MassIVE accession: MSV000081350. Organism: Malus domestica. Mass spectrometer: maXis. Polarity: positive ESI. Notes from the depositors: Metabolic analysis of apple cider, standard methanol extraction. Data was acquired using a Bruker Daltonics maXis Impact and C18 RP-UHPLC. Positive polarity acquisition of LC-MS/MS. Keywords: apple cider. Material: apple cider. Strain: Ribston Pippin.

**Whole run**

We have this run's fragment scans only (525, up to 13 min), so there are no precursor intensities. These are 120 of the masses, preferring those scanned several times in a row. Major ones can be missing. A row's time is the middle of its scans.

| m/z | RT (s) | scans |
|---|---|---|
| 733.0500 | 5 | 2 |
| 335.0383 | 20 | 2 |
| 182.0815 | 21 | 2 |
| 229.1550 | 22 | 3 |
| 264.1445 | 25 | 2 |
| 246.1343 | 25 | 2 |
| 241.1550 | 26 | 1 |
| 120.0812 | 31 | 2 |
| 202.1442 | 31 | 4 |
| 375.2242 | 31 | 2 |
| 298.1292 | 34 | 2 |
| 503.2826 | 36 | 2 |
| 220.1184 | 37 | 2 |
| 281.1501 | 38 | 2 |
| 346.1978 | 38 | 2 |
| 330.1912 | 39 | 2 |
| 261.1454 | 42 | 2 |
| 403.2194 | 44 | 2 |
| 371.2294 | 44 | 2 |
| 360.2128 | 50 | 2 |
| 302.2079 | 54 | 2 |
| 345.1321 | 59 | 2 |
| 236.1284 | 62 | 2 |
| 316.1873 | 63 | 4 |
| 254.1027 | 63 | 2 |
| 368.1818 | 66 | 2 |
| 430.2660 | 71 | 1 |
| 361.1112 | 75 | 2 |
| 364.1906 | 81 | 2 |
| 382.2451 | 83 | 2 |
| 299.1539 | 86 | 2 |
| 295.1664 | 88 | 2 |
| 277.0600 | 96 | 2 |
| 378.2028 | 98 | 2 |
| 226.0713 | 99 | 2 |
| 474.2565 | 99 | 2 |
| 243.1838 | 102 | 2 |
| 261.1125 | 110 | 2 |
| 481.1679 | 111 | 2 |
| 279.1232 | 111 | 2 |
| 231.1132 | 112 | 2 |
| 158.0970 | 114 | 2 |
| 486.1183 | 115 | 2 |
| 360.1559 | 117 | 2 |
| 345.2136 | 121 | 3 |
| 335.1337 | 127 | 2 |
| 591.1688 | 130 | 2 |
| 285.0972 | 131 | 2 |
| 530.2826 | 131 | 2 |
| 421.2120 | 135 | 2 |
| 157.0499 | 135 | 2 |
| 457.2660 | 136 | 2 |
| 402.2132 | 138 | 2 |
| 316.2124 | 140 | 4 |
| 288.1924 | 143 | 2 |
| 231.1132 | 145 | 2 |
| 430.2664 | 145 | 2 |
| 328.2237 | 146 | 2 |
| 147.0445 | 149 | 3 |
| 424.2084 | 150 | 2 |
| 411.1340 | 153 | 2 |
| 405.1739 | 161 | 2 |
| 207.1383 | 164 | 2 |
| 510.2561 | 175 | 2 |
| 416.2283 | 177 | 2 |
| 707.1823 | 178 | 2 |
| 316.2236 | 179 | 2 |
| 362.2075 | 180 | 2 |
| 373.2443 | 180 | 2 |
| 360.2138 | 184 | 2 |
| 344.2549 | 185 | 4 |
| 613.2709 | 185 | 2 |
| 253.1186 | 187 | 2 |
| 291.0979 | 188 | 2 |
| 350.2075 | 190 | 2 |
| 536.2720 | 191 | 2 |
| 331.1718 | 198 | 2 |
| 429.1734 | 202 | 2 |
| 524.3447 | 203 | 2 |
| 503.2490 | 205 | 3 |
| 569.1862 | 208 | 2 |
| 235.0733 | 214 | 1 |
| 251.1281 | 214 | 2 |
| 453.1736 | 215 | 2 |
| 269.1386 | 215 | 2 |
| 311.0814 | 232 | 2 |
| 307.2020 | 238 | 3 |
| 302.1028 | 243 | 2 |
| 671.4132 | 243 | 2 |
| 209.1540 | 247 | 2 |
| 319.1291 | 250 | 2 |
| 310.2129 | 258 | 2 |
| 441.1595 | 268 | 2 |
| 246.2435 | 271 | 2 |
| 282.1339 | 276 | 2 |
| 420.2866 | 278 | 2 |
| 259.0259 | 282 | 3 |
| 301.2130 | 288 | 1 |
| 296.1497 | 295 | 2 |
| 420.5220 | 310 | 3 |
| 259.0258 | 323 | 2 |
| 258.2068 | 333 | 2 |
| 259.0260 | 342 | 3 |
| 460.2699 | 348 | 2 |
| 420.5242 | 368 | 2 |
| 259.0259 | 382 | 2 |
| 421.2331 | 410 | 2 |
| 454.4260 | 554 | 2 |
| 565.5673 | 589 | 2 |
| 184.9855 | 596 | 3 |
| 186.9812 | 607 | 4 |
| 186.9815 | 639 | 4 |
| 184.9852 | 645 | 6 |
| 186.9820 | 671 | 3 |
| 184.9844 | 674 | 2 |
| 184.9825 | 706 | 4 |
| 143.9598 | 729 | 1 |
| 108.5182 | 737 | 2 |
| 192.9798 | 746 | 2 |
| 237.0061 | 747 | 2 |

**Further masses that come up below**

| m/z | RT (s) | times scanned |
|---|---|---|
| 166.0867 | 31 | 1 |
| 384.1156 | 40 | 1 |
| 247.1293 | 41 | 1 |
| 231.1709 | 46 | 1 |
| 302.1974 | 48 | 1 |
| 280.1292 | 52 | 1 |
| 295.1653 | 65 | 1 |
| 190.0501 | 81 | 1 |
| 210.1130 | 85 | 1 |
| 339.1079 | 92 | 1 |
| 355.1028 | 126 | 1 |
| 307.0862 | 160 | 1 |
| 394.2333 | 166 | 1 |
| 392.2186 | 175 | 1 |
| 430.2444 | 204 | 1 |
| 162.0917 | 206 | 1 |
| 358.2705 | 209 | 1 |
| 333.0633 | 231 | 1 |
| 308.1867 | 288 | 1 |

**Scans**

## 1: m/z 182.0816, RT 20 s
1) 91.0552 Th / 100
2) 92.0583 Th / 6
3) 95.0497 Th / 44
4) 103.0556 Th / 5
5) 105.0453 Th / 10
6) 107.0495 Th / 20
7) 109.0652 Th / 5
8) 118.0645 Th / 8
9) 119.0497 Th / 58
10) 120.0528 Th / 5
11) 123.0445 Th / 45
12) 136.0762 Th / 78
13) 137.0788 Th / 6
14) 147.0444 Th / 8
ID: Level 2: Tyrosine | C9H11NO3 | [M+H]+ | NC(Cc1ccc(O)cc1)C(=O)O. Compound class: Organic acids and derivatives / Carboxylic acids and derivatives.
Assigned peaks: 91.0552 C7H7+ benzyl/tropylium | 95.0497 C6H7O+ (piece *c1ccc(O)cc1) | 103.0556 C8H7+ loss of CH5NO3 | 107.0495 C7H7O+ hydroxybenzyl | 109.0652 C7H9O+ (piece *Cc1ccc(O)cc1) | 119.0497 C8H7O+ loss of CH5NO2 | 123.0445 C7H7O2+ loss of C2H5NO | 136.0762 C8H10NO+ tyrosine immonium | 147.0444 C9H7O2+ loss of H2O + NH3

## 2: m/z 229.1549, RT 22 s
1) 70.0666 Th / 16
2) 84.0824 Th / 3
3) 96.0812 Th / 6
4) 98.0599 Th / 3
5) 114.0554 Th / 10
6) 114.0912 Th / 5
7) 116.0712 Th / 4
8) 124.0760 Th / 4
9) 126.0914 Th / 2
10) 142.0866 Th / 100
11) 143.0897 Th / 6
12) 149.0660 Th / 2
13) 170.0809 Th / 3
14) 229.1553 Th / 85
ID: Tentatively Tmap, CC(C(=O)N1CCCC1C(=O)[O-])[N+](C)(C)C (C11H21N2O3, [M]+).
Assigned peaks: 96.0812 C6H10N+ | 114.0554 C5H8NO2+ | 114.0912 C6H12NO+ | 142.0866 C7H12NO2+ loss of C4H9NO | 229.1553 C11H21N2O3+ precursor
Chance of each structure: Tmap, CC(C(=O)N1CCCC1C(=O)[O-])[N+](C)(C)C as [M]+, p=0.68 | C[N+](C)(C)CCC(=O)N1CCCC1C(=O)O as [M]+ (in silico), p=0.03 | other, p=0.29

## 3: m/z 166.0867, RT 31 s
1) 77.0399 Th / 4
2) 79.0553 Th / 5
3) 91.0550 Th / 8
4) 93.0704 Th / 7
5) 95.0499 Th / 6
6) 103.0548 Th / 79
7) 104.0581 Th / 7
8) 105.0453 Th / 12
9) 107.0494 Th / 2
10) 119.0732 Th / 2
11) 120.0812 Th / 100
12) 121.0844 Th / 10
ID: [M+H]+, C9H11NO2, NC(Cc1ccccc1)C(=O)O, Phenylalanine [level 2]. Compound class: Organic acids and derivatives > Carboxylic acids and derivatives.
Assigned peaks: 79.0553 C6H7+ (piece *c1ccccc1) | 91.0550 C7H7+ benzyl/tropylium | 93.0704 C7H9+ (piece *Cc1ccccc1) | 95.0499 C6H7O+ loss of C3H5NO | 103.0548 C8H7+ loss of CH5NO2 | 120.0812 C8H10N+ phenylalanine immonium

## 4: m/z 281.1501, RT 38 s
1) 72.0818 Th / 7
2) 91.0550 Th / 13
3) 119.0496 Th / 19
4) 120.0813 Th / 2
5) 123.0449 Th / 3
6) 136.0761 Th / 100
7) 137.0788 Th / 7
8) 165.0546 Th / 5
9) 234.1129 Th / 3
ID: C14H20N2O4, [M+H]+: Tyrosyl-Valine or an isomer (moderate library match). OC(=O)C(NC(=O)C(N)Cc1ccc(O)cc1)C(C)C. (Carboxylic acids and derivatives).
Assigned peaks: 72.0818 C4H10N+ | 91.0550 C7H7+ | 119.0496 C8H7O+ | 136.0761 C8H10NO+ | 165.0546 C9H9O3+

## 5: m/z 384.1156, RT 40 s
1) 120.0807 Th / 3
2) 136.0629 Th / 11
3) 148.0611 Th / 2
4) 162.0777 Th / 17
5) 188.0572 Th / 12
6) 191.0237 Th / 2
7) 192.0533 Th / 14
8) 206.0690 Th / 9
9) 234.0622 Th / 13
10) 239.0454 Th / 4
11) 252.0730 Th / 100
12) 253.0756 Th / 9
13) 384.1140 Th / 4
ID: [M+H]+ of S-N6-succinyladenosine (C14H17N5O8); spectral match. c12ncnc(NC(CC(=O)O)C(=O)O)c1ncn2C1OC(CO)C(O)C1O. Compound class: Purine nucleosides.
Assigned peaks: 136.0629 C5H6N5+ protonated adenine | 148.0611 C5H10NO4+ | 162.0777 C7H8N5+ | 188.0572 C8H6N5O+ | 252.0730 C9H10N5O4+ (piece *n1cnc2c(NC(CC(=O)O)C(=O)O)ncnc21) | 384.1140 C14H18N5O8+ precursor

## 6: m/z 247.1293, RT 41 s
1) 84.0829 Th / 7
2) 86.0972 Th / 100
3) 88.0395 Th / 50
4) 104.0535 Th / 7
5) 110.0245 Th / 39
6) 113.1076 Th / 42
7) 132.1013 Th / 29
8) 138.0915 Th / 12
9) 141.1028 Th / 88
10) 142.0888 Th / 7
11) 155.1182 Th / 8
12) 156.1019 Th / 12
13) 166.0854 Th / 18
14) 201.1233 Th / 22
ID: C10H18N2O5, [M+H]+: aspartylleucine or an isomer (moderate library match). C(C(=O)O)C(N)C(=O)NC(CC(C)C)C(=O)O. Compound class: Carboxylic acids and derivatives.
Assigned peaks: 86.0972 C5H12N+ | 88.0395 C3H6NO2+ | 110.0245 C5H4NO2+ | 113.1076 C6H13N2+ | 141.1028 C7H13N2O+ | 155.1182 C8H15N2O+ loss of C2H4O4 | 156.1019 C8H14NO2+ loss of C2H5NO3 | 201.1233 C9H17N2O3+ loss of CH2O2

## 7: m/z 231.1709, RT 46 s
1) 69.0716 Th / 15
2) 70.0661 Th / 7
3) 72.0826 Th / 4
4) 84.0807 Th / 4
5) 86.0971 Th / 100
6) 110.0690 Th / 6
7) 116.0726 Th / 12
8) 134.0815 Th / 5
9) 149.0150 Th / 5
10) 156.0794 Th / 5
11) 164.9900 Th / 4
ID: Tentatively H-Ile-Val-OH, CCC(C)C(N)C(=O)NC(C(=O)O)C(C)C or a related isomer (C11H22N2O3, [M+H]+). Likely class: Carboxylic acids and derivatives.
Assigned peaks: 70.0661 C4H8N+ | 84.0807 C5H10N+ | 86.0971 C5H12N+ | 134.0815 C5H12NO3+ loss of C6H11N

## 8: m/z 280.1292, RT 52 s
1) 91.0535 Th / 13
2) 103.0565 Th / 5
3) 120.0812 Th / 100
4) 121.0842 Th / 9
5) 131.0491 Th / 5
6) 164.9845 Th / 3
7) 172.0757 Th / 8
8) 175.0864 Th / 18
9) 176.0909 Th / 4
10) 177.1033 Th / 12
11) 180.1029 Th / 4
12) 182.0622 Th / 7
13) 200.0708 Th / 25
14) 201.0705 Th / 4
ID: [M+H]+ of C13H17N3O4; probably asparaginyl-phenylalanine, NC(=O)CC(N)C(=O)NC(Cc1ccccc1)C(=O)O or a near isomer. Likely class: Carboxylic acids and derivatives.
Assigned peaks: 120.0812 C8H10N+ | 131.0491 C9H7O+ | 172.0757 C11H10NO+ | 175.0864 C10H11N2O+ | 177.1033 C10H13N2O+ | 180.1029 C10H14NO2+ | 200.0708 C12H10NO2+
Chance of each structure for C13H17N3O4 [M+H]+: asparaginyl-phenylalanine, NC(=O)CC(N)C(=O)NC(Cc1ccccc1)C(=O)O, p=0.34 | other, p=0.66

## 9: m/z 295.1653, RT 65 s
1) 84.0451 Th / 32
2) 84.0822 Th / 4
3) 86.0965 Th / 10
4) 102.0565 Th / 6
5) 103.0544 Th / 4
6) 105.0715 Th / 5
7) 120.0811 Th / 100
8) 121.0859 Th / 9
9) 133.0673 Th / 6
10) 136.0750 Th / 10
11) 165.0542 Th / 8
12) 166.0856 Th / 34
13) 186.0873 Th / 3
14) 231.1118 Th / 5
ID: [M+H]+ of C15H22N2O4; probably H-Leu-Tyr-OH, CC(C)CC(N)C(=O)NC(Cc1ccc(O)cc1)C(=O)O or a near isomer. Likely class: Carboxylic acids and derivatives. This scan alone may not settle the call.
Assigned peaks: 84.0451 C4H6NO+ | 86.0965 C5H12N+ | 103.0544 C8H7+ | 120.0811 C8H10N+ | 165.0542 C9H9O3+
Chance of each structure for C15H22N2O4 [M+H]+: H-Leu-Tyr-OH, CC(C)CC(N)C(=O)NC(Cc1ccc(O)cc1)C(=O)O, p=0.46 | Ile-Tyr, CCC(C)C(N)C(=O)NC(Cc1ccc(O)cc1)C(=O)O, p=0.07 | other, p=0.47

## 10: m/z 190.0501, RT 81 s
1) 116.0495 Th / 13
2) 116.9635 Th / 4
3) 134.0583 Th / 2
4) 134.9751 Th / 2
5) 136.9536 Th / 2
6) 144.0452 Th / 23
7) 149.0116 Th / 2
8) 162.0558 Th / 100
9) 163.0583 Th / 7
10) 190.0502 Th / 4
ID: [M+H]+ of C10H7NO3, probably Kynurenic acid, O=C(O)c1cc(=O)c2ccccc2[nH]1. Likely class: Quinolines and derivatives.
Assigned peaks: 116.0495 C8H6N+ loss of C2H2O3 | 144.0452 C9H6NO+ loss of CH2O2 | 162.0558 C9H8NO2+ loss of CO | 190.0502 C10H8NO3+ precursor
Chance of each structure for C10H7NO3 [M+H]+: Kynurenic acid, O=C(O)c1cc(=O)c2ccccc2[nH]1, p=0.80 | 8-hydroxy-2-quinolinecarboxylic acid, O=C(O)c1ccc2cccc(O)c2n1, p=0.05 | other, p=0.15

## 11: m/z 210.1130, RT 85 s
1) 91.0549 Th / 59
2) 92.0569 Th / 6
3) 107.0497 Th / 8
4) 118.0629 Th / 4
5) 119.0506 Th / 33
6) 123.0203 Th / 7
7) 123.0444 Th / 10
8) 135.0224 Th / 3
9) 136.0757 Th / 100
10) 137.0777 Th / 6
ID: Best structure, with high confidence: Tyrosine ethyl ester, CCOC(=O)C(N)Cc1ccc(O)cc1 (C11H15NO3, [M+H]+). Likely class: Carboxylic acids and derivatives.
Assigned peaks: 91.0549 C7H7+ benzyl/tropylium | 107.0497 C7H7O+ hydroxybenzyl | 123.0444 C7H7O2+ loss of C4H9NO | 136.0757 C8H10NO+ tyrosine immonium
Chance of each structure for C11H15NO3 [M+H]+: Tyrosine ethyl ester, CCOC(=O)C(N)Cc1ccc(O)cc1, p=0.93 | other, p=0.07

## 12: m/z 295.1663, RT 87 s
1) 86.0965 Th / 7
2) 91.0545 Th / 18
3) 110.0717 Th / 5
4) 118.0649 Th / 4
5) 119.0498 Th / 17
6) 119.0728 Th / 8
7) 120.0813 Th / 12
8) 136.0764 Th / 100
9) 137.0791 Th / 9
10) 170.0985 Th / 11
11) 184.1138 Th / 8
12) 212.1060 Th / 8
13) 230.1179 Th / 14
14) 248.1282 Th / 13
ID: [M+H]+ of C15H22N2O4; probably H-Tyr-Ile-OH, CCC(C)C(NC(=O)C(N)Cc1ccc(O)cc1)C(=O)O or a near isomer. Likely class: Carboxylic acids and derivatives.
Assigned peaks: 86.0965 C5H12N+ | 91.0545 C7H7+ | 119.0498 C8H7O+ | 120.0813 C8H10N+ | 136.0764 C8H10NO+ | 230.1179 C14H16NO2+ | 248.1282 C14H18NO3+ loss of CH5NO
Chance of each structure for C15H22N2O4 [M+H]+: H-Tyr-Ile-OH, CCC(C)C(NC(=O)C(N)Cc1ccc(O)cc1)C(=O)O, p=0.34 | H-Tyr-Leu-OH, CC(C)CC(NC(=O)C(N)Cc1ccc(O)cc1)C(=O)O, p=0.19 | H-Leu-Tyr-OH, CC(C)CC(N)C(=O)NC(Cc1ccc(O)cc1)C(=O)O, p=0.04 | other, p=0.43

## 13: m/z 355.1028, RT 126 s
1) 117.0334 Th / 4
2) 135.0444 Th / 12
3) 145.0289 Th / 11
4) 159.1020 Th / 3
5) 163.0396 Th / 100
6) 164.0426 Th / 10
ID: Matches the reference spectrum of Chlorogenic Acid. Formula C16H18O9, ion [M+H]+, structure c1c(C=CC(=O)OC2CC(O)(C(=O)O)CC(O)C2O)ccc(O)c1O. Alternative with the same formula: Cryptochlorogenic acid (O=C(C=Cc1ccc(O)c(O)c1)OC1C(O)CC(O)(C(=O)O)CC1O). Class: Organic oxygen compounds / Organooxygen compounds.
Assigned peaks: 117.0334 C8H5O+ | 135.0444 C8H7O2+ | 145.0289 C9H5O2+ | 163.0396 C9H7O3+

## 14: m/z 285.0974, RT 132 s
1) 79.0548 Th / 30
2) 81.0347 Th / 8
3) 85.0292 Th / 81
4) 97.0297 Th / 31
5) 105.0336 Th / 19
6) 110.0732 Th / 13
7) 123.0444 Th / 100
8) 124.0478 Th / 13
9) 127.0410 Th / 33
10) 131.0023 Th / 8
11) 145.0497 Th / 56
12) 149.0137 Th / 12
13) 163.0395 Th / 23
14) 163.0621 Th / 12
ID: [M+H]+ of C13H16O7; probably Benzoyl-beta-D-glucoside, O=C(OC1OC(CO)C(O)C(O)C1O)c1ccccc1 or a near isomer. Likely class: Organooxygen compounds.
Assigned peaks: 79.0548 C6H7+ | 81.0347 C5H5O+ | 85.0292 C4H5O2+ | 97.0297 C5H5O2+ | 105.0336 C7H5O+ | 123.0444 C7H7O2+ | 145.0497 C6H9O4+ | 163.0395 C9H7O3+

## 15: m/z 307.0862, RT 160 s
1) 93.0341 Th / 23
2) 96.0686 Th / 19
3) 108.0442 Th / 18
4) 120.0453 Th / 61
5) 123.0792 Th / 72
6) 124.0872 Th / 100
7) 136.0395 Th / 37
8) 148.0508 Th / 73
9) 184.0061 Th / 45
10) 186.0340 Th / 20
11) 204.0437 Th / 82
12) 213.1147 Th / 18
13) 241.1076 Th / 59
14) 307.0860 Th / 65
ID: [M+H]+ of C13H14N4O3S, probably Cc1cc(C)nc(NS(=O)(=O)c2ccc(NC=O)cc2)n1. Likely class: Benzene and substituted derivatives.
Assigned peaks: 93.0341 C6H5O+ | 108.0442 C6H6NO+ | 120.0453 C7H6NO+ (piece *c1ccc(NC=O)cc1) | 123.0792 C6H9N3+• | 124.0872 C6H10N3+ (piece *Nc1nc(C)cc(C)n1) | 136.0395 C7H6NO2+ | 148.0508 C7H6N3O+ | 184.0061 C7H6NO3S+ (piece *S(=O)(=O)c1ccc(NC=O)cc1) | 186.0340 C6H8N3O2S+ (piece *S(=O)(=O)Nc1nc(C)cc(C)n1) | 213.1147 C12H13N4+ loss of CH2O3S | 307.0860 C13H15N4O3S+ precursor
Chance of each structure for C13H14N4O3S [M+H]+: Cc1cc(C)nc(NS(=O)(=O)c2ccc(NC=O)cc2)n1, p=0.72 | other, p=0.28

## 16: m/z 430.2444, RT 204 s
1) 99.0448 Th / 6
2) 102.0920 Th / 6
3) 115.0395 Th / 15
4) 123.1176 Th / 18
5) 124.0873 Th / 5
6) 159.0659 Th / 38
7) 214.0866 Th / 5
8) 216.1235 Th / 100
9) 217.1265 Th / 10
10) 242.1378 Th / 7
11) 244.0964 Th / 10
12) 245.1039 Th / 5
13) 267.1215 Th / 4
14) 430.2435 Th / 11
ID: [M+H]+ of C21H35NO8, probably COC(=O)CCC(=O)OCCN1C(C)(C)CC(OC(=O)CCC(=O)OC)CC1(C)C. Likely class: Carboxylic acids and derivatives.
Assigned peaks: 99.0448 C5H7O2+ | 102.0920 C5H12NO+ | 115.0395 C5H7O3+ (piece *C(=O)CCC(=O)OC) | 123.1176 C9H15+ | 159.0659 C7H11O4+ (piece *CCOC(=O)CCC(=O)OC) | 214.0866 C13H12NO2+ | 216.1235 C10H18NO4+ | 430.2435 C21H36NO8+ precursor
Chance of each structure for C21H35NO8 [M+H]+: COC(=O)CCC(=O)OCCN1C(C)(C)CC(OC(=O)CCC(=O)OC)CC1(C)C, p=0.77 | other, p=0.23

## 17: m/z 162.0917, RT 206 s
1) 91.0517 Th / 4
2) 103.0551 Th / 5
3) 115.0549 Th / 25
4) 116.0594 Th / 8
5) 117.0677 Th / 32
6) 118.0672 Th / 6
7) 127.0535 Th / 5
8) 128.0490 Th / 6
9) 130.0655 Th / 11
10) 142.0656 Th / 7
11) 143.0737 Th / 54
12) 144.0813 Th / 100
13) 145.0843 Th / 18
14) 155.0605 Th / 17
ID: [M+H]+ of C10H11NO, probably Indole-3-ethanol, OCCc1c[nH]c2ccccc12. Likely class: Indoles and derivatives.
Assigned peaks: 103.0551 C8H7+ loss of C2H5NO | 115.0549 C9H7+ loss of CH5NO | 128.0490 C9H6N+ | 130.0655 C9H8N+ indolylmethyl (quinolinium) | 143.0737 C10H9N+• | 144.0813 C10H10N+ loss of H2O
Chance of each structure for C10H11NO [M+H]+: Indole-3-ethanol, OCCc1c[nH]c2ccccc12, p=0.77 | other, p=0.23

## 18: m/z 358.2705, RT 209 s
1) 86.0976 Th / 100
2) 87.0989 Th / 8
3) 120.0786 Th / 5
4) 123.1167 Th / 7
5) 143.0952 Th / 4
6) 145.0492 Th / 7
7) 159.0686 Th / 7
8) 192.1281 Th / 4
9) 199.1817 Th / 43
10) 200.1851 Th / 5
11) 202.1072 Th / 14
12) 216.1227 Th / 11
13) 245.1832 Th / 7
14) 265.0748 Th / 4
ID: Tentatively Leu-Leu-Ile, CCC(C)C(NC(=O)C(CC(C)C)NC(=O)C(N)CC(C)C)C(=O)O or a related isomer (C18H35N3O4, [M+H]+).
Assigned peaks: 86.0976 C5H12N+ | 123.1167 C9H15+ | 145.0492 C6H9O4+ | 199.1817 C11H23N2O+ | 202.1072 C9H16NO4+

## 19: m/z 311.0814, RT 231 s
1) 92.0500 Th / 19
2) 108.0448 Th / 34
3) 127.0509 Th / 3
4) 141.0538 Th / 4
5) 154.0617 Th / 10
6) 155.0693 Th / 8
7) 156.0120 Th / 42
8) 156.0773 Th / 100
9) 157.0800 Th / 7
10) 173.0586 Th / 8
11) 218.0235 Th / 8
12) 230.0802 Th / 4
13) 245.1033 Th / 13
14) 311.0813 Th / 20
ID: [M+H]+ of C12H14N4O4S, probably Sulfadimethoxine, COc1cc(NS(=O)(=O)c2ccc(N)cc2)nc(OC)n1. Likely class: Benzene and substituted derivatives.
Assigned peaks: 92.0500 C6H6N+ (piece *c1ccc(N)cc1) | 108.0448 C6H6NO+ | 154.0617 C6H8N3O2+ (piece *Nc1cc(OC)nc(OC)n1) | 156.0120 C6H6NO2S+ (piece *S(=O)(=O)c1ccc(N)cc1) | 156.0773 C6H10N3O2+ (piece *Nc1cc(OC)nc(OC)n1) | 218.0235 C6H8N3O4S+ (piece *S(=O)(=O)Nc1cc(OC)nc(OC)n1) | 245.1033 C12H13N4O2+ loss of H2O2S | 311.0813 C12H15N4O4S+ precursor
Chance of each structure for C12H14N4O4S [M+H]+: Sulfadimethoxine, COc1cc(NS(=O)(=O)c2ccc(N)cc2)nc(OC)n1, p=0.79 | sulphamoprine, COc1cc(OC)nc(NS(=O)(=O)c2ccc(N)cc2)n1, p=0.09 | Sulfadoxine, COc1ncnc(NS(=O)(=O)c2ccc(N)cc2)c1OC, p=0.05 | other, p=0.07

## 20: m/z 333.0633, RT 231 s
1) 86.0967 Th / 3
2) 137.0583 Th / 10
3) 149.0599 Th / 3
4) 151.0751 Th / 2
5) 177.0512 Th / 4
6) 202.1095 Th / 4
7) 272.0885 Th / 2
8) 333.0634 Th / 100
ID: Appears at about the same time as scan 19, and together they fit one molecule, C12H14N4O4S, as [M+H]+ there and [M+Na]+ here. Going by this scan only: Tentatively Sulfadoxine, COc1ncnc(NS(=O)(=O)c2ccc(N)cc2)c1OC (C12H14N4O4S, [M+Na]+).
Assigned peaks: 137.0583 C6H10NaO2+ | 149.0599 C9H9O2+ | 151.0751 C9H11O2+ | 177.0512 C6H8N3NaO2+• | 272.0885 C11H13N4NaO3+• | 333.0634 C12H14N4NaO4S+ precursor
Chance of each structure for C12H14N4O4S [M+Na]+: Sulfadoxine, COc1ncnc(NS(=O)(=O)c2ccc(N)cc2)c1OC, p=0.60 | other, p=0.40

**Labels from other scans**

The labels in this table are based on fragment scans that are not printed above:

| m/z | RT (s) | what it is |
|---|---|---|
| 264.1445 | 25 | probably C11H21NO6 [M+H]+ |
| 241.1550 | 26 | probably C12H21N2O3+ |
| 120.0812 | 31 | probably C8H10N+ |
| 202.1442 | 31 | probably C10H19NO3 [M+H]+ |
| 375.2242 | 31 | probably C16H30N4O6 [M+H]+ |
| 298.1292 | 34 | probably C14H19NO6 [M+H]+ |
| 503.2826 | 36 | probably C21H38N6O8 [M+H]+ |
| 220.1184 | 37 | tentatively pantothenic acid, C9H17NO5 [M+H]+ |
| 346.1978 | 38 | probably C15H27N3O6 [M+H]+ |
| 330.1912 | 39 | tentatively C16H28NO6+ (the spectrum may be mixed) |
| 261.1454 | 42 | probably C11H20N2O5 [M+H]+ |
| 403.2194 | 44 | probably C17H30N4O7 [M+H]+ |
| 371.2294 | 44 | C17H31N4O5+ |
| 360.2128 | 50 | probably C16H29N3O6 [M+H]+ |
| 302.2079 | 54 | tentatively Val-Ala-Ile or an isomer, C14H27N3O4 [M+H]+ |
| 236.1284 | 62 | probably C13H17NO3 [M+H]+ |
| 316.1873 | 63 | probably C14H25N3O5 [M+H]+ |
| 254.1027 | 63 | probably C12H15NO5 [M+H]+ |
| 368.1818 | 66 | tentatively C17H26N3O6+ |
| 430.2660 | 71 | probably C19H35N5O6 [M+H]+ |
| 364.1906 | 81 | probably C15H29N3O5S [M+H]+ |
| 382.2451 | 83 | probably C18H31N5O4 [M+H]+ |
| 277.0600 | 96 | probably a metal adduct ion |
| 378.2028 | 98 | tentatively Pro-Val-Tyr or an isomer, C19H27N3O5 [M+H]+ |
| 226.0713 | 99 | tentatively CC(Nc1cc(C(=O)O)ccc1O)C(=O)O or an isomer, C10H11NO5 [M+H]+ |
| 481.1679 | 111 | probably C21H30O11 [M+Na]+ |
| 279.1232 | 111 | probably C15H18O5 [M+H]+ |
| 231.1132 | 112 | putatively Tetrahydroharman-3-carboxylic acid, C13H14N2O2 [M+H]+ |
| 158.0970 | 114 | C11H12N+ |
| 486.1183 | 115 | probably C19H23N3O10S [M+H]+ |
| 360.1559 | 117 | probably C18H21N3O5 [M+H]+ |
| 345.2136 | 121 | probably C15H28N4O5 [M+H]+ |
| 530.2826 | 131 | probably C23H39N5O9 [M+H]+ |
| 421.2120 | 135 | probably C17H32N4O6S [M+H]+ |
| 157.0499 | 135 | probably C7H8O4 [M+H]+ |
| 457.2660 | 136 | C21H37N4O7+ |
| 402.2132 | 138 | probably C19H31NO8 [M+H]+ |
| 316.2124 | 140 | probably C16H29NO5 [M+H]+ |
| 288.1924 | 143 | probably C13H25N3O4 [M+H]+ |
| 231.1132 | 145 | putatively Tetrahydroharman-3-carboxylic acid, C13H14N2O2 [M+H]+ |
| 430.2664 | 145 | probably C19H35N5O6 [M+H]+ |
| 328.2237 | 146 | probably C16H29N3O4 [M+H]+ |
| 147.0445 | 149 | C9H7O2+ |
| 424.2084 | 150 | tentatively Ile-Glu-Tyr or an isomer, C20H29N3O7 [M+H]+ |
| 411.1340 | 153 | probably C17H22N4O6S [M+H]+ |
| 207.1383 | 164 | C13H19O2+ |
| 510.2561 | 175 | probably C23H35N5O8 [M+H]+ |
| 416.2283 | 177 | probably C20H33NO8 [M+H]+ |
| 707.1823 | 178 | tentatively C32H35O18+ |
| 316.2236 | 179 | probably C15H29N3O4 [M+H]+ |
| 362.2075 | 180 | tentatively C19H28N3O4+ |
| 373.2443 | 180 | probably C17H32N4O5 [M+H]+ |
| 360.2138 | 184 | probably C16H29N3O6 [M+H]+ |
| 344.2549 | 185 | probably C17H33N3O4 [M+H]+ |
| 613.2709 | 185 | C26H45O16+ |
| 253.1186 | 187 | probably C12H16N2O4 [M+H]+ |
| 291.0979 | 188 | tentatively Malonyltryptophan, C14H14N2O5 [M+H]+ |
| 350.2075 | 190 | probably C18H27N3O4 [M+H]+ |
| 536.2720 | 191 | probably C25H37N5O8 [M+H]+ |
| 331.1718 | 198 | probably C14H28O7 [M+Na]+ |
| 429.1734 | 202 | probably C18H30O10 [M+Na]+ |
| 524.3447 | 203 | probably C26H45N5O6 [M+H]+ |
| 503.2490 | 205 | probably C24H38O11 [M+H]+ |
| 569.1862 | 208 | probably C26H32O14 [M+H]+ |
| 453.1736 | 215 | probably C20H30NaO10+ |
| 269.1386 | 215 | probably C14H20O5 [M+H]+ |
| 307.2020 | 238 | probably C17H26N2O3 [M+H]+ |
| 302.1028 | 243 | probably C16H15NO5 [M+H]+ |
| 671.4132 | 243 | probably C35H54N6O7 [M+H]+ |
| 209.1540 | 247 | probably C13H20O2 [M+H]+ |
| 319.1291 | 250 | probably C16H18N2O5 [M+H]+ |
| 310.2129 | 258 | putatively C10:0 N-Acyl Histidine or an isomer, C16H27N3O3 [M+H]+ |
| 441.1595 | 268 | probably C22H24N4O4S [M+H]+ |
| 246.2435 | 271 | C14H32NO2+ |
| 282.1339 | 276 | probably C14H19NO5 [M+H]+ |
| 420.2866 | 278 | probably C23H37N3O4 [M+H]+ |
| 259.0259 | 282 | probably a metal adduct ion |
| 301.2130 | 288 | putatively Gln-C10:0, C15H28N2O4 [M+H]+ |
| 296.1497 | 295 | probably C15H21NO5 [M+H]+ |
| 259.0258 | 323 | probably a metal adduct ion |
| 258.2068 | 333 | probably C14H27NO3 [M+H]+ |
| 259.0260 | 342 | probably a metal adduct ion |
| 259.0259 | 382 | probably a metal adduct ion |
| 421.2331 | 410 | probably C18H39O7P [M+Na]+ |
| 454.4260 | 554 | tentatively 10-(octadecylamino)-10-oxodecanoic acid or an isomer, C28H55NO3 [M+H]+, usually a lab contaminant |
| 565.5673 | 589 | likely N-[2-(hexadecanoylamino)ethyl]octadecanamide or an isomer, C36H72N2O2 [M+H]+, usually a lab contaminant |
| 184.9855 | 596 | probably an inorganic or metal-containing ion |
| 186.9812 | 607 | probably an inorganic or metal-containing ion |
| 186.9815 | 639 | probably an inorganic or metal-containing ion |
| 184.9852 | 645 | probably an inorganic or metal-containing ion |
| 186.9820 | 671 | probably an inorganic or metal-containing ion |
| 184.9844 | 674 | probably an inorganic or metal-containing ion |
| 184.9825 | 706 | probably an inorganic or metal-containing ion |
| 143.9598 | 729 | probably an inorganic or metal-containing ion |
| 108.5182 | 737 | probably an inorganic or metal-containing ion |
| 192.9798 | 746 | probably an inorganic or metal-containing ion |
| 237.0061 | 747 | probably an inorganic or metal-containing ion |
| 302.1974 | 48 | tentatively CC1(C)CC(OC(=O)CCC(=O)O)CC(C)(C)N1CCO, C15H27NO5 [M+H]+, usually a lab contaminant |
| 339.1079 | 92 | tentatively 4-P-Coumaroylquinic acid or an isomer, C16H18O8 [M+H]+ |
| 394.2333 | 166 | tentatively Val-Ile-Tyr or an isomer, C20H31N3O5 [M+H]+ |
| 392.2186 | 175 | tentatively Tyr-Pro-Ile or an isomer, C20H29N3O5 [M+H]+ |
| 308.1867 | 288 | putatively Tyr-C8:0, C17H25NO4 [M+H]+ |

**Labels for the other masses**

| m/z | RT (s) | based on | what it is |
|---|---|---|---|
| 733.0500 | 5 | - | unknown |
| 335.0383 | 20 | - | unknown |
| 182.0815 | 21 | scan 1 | putatively Tyrosine, C9H11NO3 [M+H]+ |
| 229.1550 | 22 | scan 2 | tentatively Tmap, C11H21N2O3 [M]+ |
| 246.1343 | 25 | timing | probably [M+H-H2O]+ of the molecule that gives 264.1445 (C11H21NO6) |
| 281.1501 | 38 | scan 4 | tentatively Tyrosyl-Valine or an isomer, C14H20N2O4 [M+H]+ |
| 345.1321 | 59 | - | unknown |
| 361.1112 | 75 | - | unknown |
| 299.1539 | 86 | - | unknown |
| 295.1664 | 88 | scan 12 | likely H-Tyr-Ile-OH or an isomer, C15H22N2O4 [M+H]+ |
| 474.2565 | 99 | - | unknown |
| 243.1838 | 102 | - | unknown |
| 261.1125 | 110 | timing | probably [M+H-H2O]+ of the molecule that gives 279.1232 (C15H18O5) |
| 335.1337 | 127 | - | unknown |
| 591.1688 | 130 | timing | probably [2M+Na]+ of the molecule that gives 285.0972 (likely Benzoyl-beta-D-glucoside or an isomer) |
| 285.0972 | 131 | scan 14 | likely Benzoyl-beta-D-glucoside or an isomer, C13H16O7 [M+H]+ |
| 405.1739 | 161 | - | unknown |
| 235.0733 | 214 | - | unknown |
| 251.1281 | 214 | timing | probably [M+H-H2O]+ of the molecule that gives 269.1386 (C14H20O5) |
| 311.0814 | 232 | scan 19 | likely Sulfadimethoxine, C12H14N4O4S [M+H]+, often an added standard |
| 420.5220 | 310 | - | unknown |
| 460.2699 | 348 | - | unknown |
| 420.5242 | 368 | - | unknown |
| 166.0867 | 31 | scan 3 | putatively Phenylalanine, C9H11NO2 [M+H]+ |
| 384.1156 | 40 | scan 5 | putatively S-N6-succinyladenosine, C14H17N5O8 [M+H]+ |
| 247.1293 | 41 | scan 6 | tentatively aspartylleucine or an isomer, C10H18N2O5 [M+H]+ |
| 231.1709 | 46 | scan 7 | tentatively H-Ile-Val-OH or an isomer, C11H22N2O3 [M+H]+ |
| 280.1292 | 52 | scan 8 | likely asparaginyl-phenylalanine or an isomer, C13H17N3O4 [M+H]+ |
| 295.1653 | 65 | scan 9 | likely H-Leu-Tyr-OH or an isomer, C15H22N2O4 [M+H]+ |
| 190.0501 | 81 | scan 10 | likely Kynurenic acid, C10H7NO3 [M+H]+ |
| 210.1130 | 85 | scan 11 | Tyrosine ethyl ester, C11H15NO3 [M+H]+ |
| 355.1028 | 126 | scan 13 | putatively Chlorogenic Acid or an isomer, C16H18O9 [M+H]+ |
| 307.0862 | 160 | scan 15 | likely Cc1cc(C)nc(NS(=O)(=O)c2ccc(NC=O)cc2)n1, C13H14N4O3S [M+H]+ |
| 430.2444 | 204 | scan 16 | likely COC(=O)CCC(=O)OCCN1C(C)(C)CC(OC(=O)CCC(=O)OC)CC1(C)C, C21H35NO8 [M+H]+, usually a lab contaminant |
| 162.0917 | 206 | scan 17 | likely Indole-3-ethanol, C10H11NO [M+H]+ |
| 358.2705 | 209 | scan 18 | tentatively Leu-Leu-Ile or an isomer, C18H35N3O4 [M+H]+ |
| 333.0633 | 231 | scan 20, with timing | tentatively Sulfadoxine, C12H14N4O4S [M+Na]+, often an added standard, though it may just be [M+Na]+ of the molecule that gives 311.0814 (likely Sulfadimethoxine), often an added standard |

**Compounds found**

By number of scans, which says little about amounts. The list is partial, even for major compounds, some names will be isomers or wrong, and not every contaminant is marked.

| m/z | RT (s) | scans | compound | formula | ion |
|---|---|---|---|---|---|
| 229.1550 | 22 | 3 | tentatively Tmap | C11H21N2O3 | [M]+ |
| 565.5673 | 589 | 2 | likely N-[2-(hexadecanoylamino)ethyl]octadecanamide or an isomer, usually a lab contaminant | C36H72N2O2 | [M+H]+ |
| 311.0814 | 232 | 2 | likely Sulfadimethoxine, often an added standard | C12H14N4O4S | [M+H]+ |
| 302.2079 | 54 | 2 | tentatively Val-Ala-Ile or an isomer | C14H27N3O4 | [M+H]+ |
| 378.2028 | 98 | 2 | tentatively Pro-Val-Tyr or an isomer | C19H27N3O5 | [M+H]+ |
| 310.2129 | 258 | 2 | putatively C10:0 N-Acyl Histidine or an isomer | C16H27N3O3 | [M+H]+ |
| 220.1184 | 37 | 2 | tentatively pantothenic acid | C9H17NO5 | [M+H]+ |
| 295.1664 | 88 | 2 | likely H-Tyr-Ile-OH or an isomer | C15H22N2O4 | [M+H]+ |
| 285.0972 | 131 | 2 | likely Benzoyl-beta-D-glucoside or an isomer | C13H16O7 | [M+H]+ |
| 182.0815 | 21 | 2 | putatively Tyrosine | C9H11NO3 | [M+H]+ |
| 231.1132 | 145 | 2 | putatively Tetrahydroharman-3-carboxylic acid | C13H14N2O2 | [M+H]+ |
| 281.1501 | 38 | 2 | tentatively Tyrosyl-Valine or an isomer | C14H20N2O4 | [M+H]+ |
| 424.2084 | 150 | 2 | tentatively Ile-Glu-Tyr or an isomer | C20H29N3O7 | [M+H]+ |
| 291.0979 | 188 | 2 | tentatively Malonyltryptophan | C14H14N2O5 | [M+H]+ |
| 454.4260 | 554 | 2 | tentatively 10-(octadecylamino)-10-oxodecanoic acid or an isomer, usually a lab contaminant | C28H55NO3 | [M+H]+ |
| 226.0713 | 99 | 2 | tentatively CC(Nc1cc(C(=O)O)ccc1O)C(=O)O or an isomer | C10H11NO5 | [M+H]+ |
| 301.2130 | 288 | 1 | putatively Gln-C10:0 | C15H28N2O4 | [M+H]+ |
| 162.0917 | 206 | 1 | likely Indole-3-ethanol | C10H11NO | [M+H]+ |
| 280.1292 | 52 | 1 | likely asparaginyl-phenylalanine or an isomer | C13H17N3O4 | [M+H]+ |
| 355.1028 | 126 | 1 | putatively Chlorogenic Acid or an isomer | C16H18O9 | [M+H]+ |
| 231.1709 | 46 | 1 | tentatively H-Ile-Val-OH or an isomer | C11H22N2O3 | [M+H]+ |
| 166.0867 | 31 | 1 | putatively Phenylalanine | C9H11NO2 | [M+H]+ |
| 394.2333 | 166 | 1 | tentatively Val-Ile-Tyr or an isomer | C20H31N3O5 | [M+H]+ |
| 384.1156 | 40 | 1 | putatively S-N6-succinyladenosine | C14H17N5O8 | [M+H]+ |
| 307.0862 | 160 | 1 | likely Cc1cc(C)nc(NS(=O)(=O)c2ccc(NC=O)cc2)n1 | C13H14N4O3S | [M+H]+ |
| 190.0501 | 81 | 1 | likely Kynurenic acid | C10H7NO3 | [M+H]+ |
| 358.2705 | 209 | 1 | tentatively Leu-Leu-Ile or an isomer | C18H35N3O4 | [M+H]+ |
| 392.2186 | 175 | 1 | tentatively Tyr-Pro-Ile or an isomer | C20H29N3O5 | [M+H]+ |
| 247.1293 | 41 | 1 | tentatively aspartylleucine or an isomer | C10H18N2O5 | [M+H]+ |
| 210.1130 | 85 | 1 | Tyrosine ethyl ester | C11H15NO3 | [M+H]+ |
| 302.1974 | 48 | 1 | tentatively CC1(C)CC(OC(=O)CCC(=O)O)CC(C)(C)N1CCO, usually a lab contaminant | C15H27NO5 | [M+H]+ |
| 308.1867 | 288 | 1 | putatively Tyr-C8:0 | C17H25NO4 | [M+H]+ |
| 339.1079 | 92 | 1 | tentatively 4-P-Coumaroylquinic acid or an isomer | C16H18O8 | [M+H]+ |
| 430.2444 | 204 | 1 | likely COC(=O)CCC(=O)OCCN1C(C)(C)CC(OC(=O)CCC(=O)OC)CC1(C)C, usually a lab contaminant | C21H35NO8 | [M+H]+ |
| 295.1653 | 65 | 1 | likely H-Leu-Tyr-OH or an isomer | C15H22N2O4 | [M+H]+ |